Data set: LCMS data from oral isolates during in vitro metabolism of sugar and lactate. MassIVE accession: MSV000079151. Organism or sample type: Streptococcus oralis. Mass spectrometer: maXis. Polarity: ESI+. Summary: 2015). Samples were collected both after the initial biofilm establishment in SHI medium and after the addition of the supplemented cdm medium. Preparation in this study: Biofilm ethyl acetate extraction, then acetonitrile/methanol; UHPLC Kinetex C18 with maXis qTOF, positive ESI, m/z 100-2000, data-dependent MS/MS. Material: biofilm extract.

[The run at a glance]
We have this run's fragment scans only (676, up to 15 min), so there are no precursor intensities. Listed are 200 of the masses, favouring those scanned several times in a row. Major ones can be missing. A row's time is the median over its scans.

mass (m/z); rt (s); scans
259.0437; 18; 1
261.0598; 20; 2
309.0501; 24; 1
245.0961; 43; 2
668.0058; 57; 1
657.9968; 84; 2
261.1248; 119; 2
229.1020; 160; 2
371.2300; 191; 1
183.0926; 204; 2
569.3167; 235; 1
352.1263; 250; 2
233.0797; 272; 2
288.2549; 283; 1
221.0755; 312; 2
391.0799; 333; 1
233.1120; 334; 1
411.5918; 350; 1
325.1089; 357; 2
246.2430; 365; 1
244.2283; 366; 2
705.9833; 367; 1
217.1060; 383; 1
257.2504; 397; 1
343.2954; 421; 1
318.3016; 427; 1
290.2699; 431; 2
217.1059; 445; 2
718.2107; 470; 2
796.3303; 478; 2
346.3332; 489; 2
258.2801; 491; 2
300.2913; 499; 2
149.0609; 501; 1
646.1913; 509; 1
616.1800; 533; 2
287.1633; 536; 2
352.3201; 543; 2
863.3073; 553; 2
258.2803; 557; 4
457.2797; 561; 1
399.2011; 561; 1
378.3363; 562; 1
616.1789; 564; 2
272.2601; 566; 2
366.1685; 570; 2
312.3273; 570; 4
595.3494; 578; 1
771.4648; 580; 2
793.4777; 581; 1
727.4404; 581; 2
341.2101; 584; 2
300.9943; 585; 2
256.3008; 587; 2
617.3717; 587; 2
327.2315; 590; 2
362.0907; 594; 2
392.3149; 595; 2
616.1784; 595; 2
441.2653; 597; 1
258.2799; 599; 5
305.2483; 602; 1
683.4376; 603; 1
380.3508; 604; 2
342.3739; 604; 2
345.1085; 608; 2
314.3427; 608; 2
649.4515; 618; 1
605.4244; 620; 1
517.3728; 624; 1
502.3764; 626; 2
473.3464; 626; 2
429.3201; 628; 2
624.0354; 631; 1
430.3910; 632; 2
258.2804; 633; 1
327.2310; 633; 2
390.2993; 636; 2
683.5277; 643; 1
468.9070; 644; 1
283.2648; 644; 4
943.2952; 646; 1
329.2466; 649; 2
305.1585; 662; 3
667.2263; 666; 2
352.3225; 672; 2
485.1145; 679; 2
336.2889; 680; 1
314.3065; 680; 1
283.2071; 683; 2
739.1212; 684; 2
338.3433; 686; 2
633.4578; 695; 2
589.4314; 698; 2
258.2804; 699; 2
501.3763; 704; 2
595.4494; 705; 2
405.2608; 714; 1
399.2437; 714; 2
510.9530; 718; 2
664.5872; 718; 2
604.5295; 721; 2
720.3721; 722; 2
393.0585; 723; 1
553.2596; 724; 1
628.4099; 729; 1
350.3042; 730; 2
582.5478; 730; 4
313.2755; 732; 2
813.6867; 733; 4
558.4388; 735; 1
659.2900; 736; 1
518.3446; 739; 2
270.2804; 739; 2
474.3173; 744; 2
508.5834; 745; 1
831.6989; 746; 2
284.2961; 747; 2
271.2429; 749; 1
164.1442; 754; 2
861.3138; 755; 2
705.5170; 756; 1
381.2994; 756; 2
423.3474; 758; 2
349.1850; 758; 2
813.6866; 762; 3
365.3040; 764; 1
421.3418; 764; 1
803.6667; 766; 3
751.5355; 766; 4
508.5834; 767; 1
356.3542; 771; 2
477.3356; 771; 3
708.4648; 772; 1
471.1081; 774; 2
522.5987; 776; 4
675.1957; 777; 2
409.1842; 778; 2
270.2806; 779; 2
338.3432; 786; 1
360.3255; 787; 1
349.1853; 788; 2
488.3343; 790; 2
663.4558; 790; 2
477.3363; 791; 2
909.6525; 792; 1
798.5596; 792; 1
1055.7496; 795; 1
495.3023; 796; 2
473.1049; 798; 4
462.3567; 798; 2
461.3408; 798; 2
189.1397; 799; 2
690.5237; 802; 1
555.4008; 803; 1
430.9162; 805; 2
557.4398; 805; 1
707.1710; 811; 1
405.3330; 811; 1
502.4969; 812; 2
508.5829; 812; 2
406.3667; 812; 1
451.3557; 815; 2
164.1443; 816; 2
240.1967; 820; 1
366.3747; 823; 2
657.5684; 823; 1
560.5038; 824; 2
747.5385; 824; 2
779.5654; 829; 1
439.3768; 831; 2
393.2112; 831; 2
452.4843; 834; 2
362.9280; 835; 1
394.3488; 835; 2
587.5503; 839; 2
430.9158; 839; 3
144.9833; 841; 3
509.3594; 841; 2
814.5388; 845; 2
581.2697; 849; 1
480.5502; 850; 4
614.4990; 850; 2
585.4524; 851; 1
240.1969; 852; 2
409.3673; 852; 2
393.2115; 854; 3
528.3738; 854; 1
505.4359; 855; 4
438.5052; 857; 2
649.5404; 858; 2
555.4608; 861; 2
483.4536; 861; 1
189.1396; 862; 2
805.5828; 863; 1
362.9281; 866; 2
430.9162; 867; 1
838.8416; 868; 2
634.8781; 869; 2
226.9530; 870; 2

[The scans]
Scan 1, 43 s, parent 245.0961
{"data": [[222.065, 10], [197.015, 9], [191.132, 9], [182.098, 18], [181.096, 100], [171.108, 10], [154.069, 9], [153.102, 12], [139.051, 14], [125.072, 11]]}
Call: Likely formula C10H16N2O3S ([M+H]+, ion C10H17N2O3S+). A better scan would help confirm this.
Candidates for C10H16N2O3S [M+H]+, with the chance of each:
  0.17 Cyclo(L-Pro-OMet), C[S+]([O-])CCC1NC(=O)C2CCCN2C1=O
  0.03 CS(=O)CCN1CC(=O)N2CCCC2C1=O
  0.80 none of these
Annotated peaks:
  181.096: C9H13N2O2+ (loss of CH4OS)
  154.069: C8H12NS+ (loss of C2H5NO3)
  153.102: C8H13N2O+ (loss of C2H4O2S)
  125.072: C6H9N2O+

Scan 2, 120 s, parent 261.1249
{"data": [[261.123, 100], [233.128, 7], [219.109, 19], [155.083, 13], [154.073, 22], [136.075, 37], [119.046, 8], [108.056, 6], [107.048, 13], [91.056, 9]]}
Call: [M+H]+ of C14H16N2O3; a weak lead is cyclo(tyrosyl-prolyl), O=C1NC(Cc2ccc(O)cc2)C(=O)N2CCCC12 or something close to it.
Annotated peaks:
  261.123: C14H17N2O3+ (precursor)
  233.128: C13H17N2O2+ (loss of CO)
  155.083: C7H11N2O2+
  136.075: C8H10NO+
  119.046: C3H7N2O3+
  107.048: C7H7O+

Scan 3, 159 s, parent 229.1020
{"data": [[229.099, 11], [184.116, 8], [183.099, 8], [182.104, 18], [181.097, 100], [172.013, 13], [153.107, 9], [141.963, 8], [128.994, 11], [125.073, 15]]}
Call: Likely formula C10H16N2O2S ([M+H]+, ion C10H17N2O2S+). A better scan would help confirm this.
Candidates for C10H16N2O2S [M+H]+, with the chance of each:
  0.31 cyclo(methionylpropyl), CSCCC1NC(=O)C2CCCN2C1=O
  0.69 none of these
Annotated peaks:
  181.097: C9H13N2O2+ (loss of CH4S)

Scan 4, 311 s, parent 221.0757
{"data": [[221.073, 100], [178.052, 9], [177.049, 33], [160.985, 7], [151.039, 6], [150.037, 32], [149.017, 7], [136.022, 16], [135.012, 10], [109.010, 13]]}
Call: [M+H]+ of C11H12N2OS, probably 2-(4-Morpholinyl)benzothiazole, c1ccc2sc(N3CCOCC3)nc2c1.
Candidates for C11H12N2OS [M+H]+, with the chance of each:
  0.82 2-(4-Morpholinyl)benzothiazole, c1ccc2sc(N3CCOCC3)nc2c1
  0.18 none of these
Annotated peaks:
  221.073: C11H13N2OS+ (precursor)
  177.049: C9H9N2S+ (loss of C2H4O)
  150.037: C8H8NS+ (loss of C3H5NO)
  149.017: C7H5N2S+ (loss of C4H8O)
  136.022: C7H6NS+ from *c1nc2ccccc2s1
  109.010: C6H5S+

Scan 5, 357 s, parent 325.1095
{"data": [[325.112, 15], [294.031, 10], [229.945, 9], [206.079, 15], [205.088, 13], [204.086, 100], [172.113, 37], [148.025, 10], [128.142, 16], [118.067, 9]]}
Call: Likely formula C12H24N2O2S3 ([M+H]+, ion C12H25N2O2S3+). A better scan would help confirm this.
Candidates for C12H24N2O2S3 [M+H]+, with the chance of each:
  0.17 CCCCN(CCCC)C(=S)SSCC(N)C(=O)O (in silico)
  0.83 none of these
Annotated peaks:
  204.086: C9H18NS2+
  148.025: C5H10NS2+
  128.142: C8H18N+

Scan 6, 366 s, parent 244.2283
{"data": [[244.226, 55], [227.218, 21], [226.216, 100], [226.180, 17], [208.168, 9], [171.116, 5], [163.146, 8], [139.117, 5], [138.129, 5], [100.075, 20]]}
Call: Likely formula C14H29NO2 ([M+H]+, ion C14H30NO2+).
Annotated peaks:
  244.226: C14H30NO2+ (precursor)
  226.216: C14H28NO+ (loss of H2O)
  100.075: C5H10NO+

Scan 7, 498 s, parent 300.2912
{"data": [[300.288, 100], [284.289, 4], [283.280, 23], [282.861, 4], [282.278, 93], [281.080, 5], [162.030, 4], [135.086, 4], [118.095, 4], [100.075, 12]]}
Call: Likely formula C18H37NO2 ([M+H]+, ion C18H38NO2+).
Annotated peaks:
  300.288: C18H38NO2+ (precursor)
  282.278: C18H36NO+ (loss of H2O)
  100.075: C5H10NO+

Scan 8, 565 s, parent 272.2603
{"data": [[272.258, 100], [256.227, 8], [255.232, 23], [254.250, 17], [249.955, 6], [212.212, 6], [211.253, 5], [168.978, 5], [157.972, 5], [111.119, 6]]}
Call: Likely formula C16H33NO2 ([M+H]+, ion C16H34NO2+).

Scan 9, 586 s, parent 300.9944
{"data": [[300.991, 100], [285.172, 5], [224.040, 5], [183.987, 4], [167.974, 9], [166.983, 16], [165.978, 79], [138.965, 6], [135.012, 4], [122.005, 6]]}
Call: Likely formula C14H8N2S3 ([M+H]+, ion C14H9N2S3+).
Candidates for C14H8N2S3 [M+H]+, with the chance of each:
  0.34 2-(1,3-benzothiazol-2-ylsulfanyl)-1,3-benzothiazole, c1ccc2sc(Sc3nc4ccccc4s3)nc2c1
  0.06 1-isothiocyanato-4-(4-isothiocyanatophenyl)sulfanylbenzene, S=C=Nc1ccc(Sc2ccc(N=C=S)cc2)cc1
  0.60 none of these
Annotated peaks:
  300.991: C14H9N2S3+ (precursor)
  165.978: C7H4NS2+
  122.005: C6H4NS+

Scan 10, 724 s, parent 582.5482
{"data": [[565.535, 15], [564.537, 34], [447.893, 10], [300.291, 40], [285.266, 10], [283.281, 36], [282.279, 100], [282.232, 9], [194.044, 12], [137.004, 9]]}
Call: Probably Cer 36:1;O3, C36H71NO4, as [M+H]+.
Annotated peaks:
  564.537: C36H70NO3+ (loss of H2O)
  300.291: C18H38NO2+
  282.279: C18H36NO+

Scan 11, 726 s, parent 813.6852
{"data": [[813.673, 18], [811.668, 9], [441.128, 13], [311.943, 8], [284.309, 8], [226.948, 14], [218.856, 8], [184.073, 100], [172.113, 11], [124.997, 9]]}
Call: Fragments are those of a sphingomyelin. Mass fits SM 42:2;O2, C47H93N2O6P, as [M+H]+.
Annotated peaks:
  172.113: C12H14N+
  124.997: C4HN2O3+

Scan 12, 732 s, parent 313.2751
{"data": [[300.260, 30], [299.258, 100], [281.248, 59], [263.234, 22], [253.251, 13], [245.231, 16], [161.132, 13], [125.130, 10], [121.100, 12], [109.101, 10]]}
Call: Likely formula C19H36O3 ([M+H]+, ion C19H37O3+).
Annotated peaks:
  299.258: C18H35O3+ (loss of CH2)
  281.248: C18H33O2+ (loss of CH4O)
  263.234: C18H31O+
  253.251: C17H33O+ (loss of C2H4O2)
  161.132: C12H17+
  121.100: C9H13+
  109.101: C8H13+

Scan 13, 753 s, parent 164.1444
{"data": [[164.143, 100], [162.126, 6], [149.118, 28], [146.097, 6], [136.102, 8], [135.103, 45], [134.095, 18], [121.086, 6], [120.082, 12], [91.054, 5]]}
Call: Likely formula C11H17N ([M+H]+, ion C11H18N+). Likely class: Pyridines and derivatives.
Annotated peaks:
  164.143: C11H18N+ (precursor)
  134.095: C9H12N+ (loss of C2H6)
  120.082: C8H10N+ (loss of C3H8)
  91.054: C7H7+ (loss of C4H11N)

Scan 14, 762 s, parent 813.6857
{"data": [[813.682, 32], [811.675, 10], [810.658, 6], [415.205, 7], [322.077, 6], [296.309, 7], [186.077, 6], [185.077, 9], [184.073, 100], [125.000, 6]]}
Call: Level 3: SM 42:2;O2 | C47H93N2O6P | [M+H]+. Only the total of carbons and double bonds is known.
Annotated peaks:
  813.682: C47H94N2O6P+ (precursor)
  125.000: C2H6O4P+

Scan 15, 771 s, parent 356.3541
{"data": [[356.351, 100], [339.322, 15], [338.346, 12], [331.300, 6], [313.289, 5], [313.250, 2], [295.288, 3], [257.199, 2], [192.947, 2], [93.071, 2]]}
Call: Likely formula C22H45NO2 ([M+H]+, ion C22H46NO2+).

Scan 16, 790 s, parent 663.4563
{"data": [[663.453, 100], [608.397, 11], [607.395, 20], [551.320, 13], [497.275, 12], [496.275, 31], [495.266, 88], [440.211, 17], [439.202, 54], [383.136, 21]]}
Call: [M+H]+ of C42H63O4P, probably Tris(2,4-di-tert-butylphenyl)phosphate, CC(C)(C)c1ccc(OP(=O)(Oc2ccc(C(C)(C)C)cc2C(C)(C)C)Oc2ccc(C(C)(C)C)cc2C(C)(C)C)c(C(C)(C)C)c1.
Candidates for C42H63O4P [M+H]+, with the chance of each:
  0.78 Tris(2,4-di-tert-butylphenyl)phosphate, CC(C)(C)c1ccc(OP(=O)(Oc2ccc(C(C)(C)C)cc2C(C)(C)C)Oc2ccc(C(C)(C)C)cc2C(C)(C)C)c(C(C)(C)C)c1
  0.22 none of these
Annotated peaks:
  663.453: C42H64O4P+ (precursor)
  607.395: C38H56O4P+ (loss of C4H8)
  497.275: C30H42O4P+
  495.266: C30H40O4P+
  439.202: C26H32O4P+
  383.136: C22H24O4P+

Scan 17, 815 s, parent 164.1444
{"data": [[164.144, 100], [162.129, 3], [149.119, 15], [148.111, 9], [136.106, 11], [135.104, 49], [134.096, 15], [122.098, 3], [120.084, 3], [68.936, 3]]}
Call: Likely formula C11H17N ([M+H]+, ion C11H18N+). Likely class: Pyridines and derivatives.
Annotated peaks:
  164.144: C11H18N+ (precursor)
  148.111: C10H14N+ (loss of CH4)
  134.096: C9H12N+ (loss of C2H6)
  122.098: C8H12N+ (loss of C3H6)

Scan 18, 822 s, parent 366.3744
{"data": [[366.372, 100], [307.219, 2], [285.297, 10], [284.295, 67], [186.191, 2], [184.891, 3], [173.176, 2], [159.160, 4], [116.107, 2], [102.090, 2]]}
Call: Likely formula C24H47NO ([M+H]+, ion C24H48NO+).
Candidates for C24H47NO [M+H]+, with the chance of each:
  0.46 N-cyclohexyloctadecanamide, CCCCCCCCCCCCCCCCCC(=O)NC1CCCCC1
  0.54 none of these
Annotated peaks:
  366.372: C24H48NO+ (precursor)
  284.295: C18H38NO+ (loss of C6H10)

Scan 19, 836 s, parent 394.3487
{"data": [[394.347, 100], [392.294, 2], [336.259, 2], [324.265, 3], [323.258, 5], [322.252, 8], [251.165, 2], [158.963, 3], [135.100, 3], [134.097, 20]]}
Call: [M+H]+ of C28H43N; best candidate, uncertain: DODPA, CC(C)(C)CC(C)(C)c1ccc(Nc2ccc(C(C)(C)CC(C)(C)C)cc2)cc1.
Candidates for C28H43N [M+H]+, with the chance of each:
  0.63 DODPA, CC(C)(C)CC(C)(C)c1ccc(Nc2ccc(C(C)(C)CC(C)(C)C)cc2)cc1
  0.07 CCC(C)CC(C)(C)c1ccc(Nc2ccc(C(C)(C)CC(C)(C)C)cc2)cc1
  0.30 none of these
Annotated peaks:
  394.347: C28H44N+ (precursor)
  324.265: C23H34N+ (loss of C5H10)
  322.252: C23H32N+ (loss of C5H12)
  134.097: C9H12N+

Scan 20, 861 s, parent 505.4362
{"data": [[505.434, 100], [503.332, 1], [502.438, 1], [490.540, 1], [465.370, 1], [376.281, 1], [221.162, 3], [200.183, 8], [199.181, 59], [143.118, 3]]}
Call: Likely formula C29H58N2O3 ([M+Na]+, ion C29H58N2NaO3+).
Annotated peaks:
  505.434: C29H58N2NaO3+ (precursor)
  199.181: C11H23N2O+
  143.118: C7H15N2O+

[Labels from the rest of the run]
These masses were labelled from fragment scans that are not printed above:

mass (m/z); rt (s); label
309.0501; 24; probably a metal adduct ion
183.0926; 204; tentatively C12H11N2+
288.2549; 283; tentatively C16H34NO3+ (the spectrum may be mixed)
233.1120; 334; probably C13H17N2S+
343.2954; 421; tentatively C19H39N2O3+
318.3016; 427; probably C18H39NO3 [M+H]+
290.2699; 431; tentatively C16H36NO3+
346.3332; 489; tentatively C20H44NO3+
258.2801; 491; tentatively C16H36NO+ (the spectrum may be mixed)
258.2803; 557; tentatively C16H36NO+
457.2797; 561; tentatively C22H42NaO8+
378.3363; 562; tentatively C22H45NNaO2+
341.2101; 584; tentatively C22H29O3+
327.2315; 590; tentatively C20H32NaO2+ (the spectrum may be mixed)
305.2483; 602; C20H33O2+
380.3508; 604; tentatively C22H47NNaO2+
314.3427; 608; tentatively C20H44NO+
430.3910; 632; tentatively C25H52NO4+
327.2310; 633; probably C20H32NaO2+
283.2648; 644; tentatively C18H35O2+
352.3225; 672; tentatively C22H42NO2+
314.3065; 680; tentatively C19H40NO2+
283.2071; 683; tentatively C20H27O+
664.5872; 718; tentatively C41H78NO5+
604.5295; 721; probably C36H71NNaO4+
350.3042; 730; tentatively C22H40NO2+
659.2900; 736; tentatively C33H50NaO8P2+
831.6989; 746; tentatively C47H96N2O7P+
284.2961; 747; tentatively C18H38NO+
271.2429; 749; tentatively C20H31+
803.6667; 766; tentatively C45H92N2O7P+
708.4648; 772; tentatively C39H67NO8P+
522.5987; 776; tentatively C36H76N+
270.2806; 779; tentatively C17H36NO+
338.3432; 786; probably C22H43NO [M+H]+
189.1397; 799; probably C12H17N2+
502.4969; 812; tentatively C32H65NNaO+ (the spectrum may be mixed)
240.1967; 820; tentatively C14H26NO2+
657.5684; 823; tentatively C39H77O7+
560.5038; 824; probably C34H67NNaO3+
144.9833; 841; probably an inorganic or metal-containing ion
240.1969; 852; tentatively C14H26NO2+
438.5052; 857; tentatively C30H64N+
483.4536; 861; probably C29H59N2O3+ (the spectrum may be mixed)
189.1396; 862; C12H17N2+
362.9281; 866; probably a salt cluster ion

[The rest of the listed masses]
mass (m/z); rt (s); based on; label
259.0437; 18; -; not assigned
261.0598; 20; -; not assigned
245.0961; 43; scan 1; probably C10H16N2O3S [M+H]+
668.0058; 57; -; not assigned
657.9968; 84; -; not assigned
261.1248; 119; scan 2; tentatively cyclo(tyrosyl-prolyl) or an isomer, C14H16N2O3 [M+H]+
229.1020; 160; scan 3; probably C10H16N2O2S [M+H]+
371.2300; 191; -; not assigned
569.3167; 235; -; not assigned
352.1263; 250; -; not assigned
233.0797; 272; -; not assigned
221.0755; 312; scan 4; likely 2-(4-Morpholinyl)benzothiazole, C11H12N2OS [M+H]+, usually a lab contaminant
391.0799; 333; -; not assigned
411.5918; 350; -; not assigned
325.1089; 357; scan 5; probably C12H24N2O2S3 [M+H]+
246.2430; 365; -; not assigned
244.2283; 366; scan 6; probably C14H29NO2 [M+H]+
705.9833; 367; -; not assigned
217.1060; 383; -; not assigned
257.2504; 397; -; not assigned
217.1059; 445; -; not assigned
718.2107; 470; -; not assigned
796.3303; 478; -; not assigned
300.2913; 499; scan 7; probably C18H37NO2 [M+H]+
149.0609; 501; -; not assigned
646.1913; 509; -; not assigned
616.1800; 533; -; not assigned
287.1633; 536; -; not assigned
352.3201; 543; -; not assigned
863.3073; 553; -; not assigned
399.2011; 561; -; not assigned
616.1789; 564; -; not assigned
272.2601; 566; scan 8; probably C16H33NO2 [M+H]+
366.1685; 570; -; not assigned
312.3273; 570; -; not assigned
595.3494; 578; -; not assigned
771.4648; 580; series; probably an ethoxylated polymer, one of a series with steps of C2H4O
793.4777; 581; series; probably an ethoxylated polymer, one of a series with steps of C2H4O
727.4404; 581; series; probably an ethoxylated polymer, one of a series with steps of C2H4O
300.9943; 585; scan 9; probably C14H8N2S3 [M+H]+
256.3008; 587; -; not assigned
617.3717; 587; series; probably an ethoxylated polymer, one of a series with steps of C2H4O
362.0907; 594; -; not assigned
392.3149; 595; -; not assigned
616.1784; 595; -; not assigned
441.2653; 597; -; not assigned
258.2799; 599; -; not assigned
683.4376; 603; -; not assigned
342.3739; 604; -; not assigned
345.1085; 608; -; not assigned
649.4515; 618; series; probably an ethoxylated polymer, one of a series with steps of C2H4O
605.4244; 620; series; probably an ethoxylated polymer, one of a series with steps of C2H4O
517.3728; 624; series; probably an ethoxylated polymer, one of a series with steps of C2H4O
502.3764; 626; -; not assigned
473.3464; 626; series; probably an ethoxylated polymer, one of a series with steps of C2H4O
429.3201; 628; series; probably an ethoxylated polymer, one of a series with steps of C2H4O
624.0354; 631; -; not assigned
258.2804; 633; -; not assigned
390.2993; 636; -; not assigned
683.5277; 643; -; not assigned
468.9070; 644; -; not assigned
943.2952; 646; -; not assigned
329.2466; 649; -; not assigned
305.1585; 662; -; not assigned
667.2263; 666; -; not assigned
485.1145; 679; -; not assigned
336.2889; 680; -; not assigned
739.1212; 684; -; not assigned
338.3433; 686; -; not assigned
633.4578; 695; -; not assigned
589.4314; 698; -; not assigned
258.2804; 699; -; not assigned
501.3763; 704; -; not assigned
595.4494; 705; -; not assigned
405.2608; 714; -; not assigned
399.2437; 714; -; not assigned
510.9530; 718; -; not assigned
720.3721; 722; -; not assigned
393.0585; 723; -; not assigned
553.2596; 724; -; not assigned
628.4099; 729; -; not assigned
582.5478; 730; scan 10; likely Cer 36:1;O3, C36H71NO4 [M+H]+
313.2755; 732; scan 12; probably C19H36O3 [M+H]+
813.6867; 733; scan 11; SM 42:2;O2, C47H93N2O6P [M+H]+
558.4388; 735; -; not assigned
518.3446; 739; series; probably an ethoxylated polymer, one of a series with steps of C2H4O
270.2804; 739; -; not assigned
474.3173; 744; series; probably an ethoxylated polymer, one of a series with steps of C2H4O
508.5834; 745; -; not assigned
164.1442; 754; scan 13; probably C11H17N [M+H]+
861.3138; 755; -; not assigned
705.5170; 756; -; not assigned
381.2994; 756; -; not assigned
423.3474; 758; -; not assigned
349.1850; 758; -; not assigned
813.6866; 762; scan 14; SM 42:2;O2, C47H93N2O6P [M+H]+
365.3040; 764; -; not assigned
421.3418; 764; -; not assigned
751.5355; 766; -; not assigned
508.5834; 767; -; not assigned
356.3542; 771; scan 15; probably C22H45NO2 [M+H]+
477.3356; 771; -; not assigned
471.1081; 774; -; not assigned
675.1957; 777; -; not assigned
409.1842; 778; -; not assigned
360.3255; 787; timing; probably [M+Na]+ of the molecule that gives 338.3432 (C22H43NO)
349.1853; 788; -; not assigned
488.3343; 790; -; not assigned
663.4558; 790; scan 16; likely Tris(2,4-di-tert-butylphenyl)phosphate, C42H63O4P [M+H]+, usually a lab contaminant
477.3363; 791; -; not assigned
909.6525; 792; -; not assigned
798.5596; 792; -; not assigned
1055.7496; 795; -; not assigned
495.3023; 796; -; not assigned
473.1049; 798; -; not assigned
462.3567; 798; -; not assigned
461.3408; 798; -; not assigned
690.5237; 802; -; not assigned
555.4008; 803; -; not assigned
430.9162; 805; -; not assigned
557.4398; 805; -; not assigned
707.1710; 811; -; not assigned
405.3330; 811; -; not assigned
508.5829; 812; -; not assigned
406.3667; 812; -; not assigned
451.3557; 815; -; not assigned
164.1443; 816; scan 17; probably C11H17N [M+H]+
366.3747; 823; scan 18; probably C24H47NO [M+H]+
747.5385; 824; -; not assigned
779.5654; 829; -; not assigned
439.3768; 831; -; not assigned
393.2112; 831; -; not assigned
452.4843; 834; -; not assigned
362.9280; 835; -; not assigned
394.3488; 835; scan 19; tentatively DODPA, C28H43N [M+H]+, usually a lab contaminant
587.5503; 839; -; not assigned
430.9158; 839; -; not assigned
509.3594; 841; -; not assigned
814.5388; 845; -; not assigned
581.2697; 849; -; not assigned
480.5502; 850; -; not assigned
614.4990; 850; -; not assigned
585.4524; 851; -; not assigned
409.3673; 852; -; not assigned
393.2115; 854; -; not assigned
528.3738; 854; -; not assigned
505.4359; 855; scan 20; probably C29H58N2O3 [M+Na]+
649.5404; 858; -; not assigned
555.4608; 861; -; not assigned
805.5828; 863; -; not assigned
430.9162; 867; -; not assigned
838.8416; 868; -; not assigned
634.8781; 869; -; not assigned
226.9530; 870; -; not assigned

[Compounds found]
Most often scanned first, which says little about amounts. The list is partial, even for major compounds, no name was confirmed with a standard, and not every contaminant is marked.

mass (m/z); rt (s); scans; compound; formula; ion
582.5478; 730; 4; likely Cer 36:1;O3; C36H71NO4; [M+H]+
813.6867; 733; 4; SM 42:2;O2; C47H93N2O6P; [M+H]+
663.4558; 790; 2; likely Tris(2,4-di-tert-butylphenyl)phosphate, usually a lab contaminant; C42H63O4P; [M+H]+
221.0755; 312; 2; likely 2-(4-Morpholinyl)benzothiazole, usually a lab contaminant; C11H12N2OS; [M+H]+
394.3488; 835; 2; tentatively DODPA, usually a lab contaminant; C28H43N; [M+H]+
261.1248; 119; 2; tentatively cyclo(tyrosyl-prolyl) or an isomer; C14H16N2O3; [M+H]+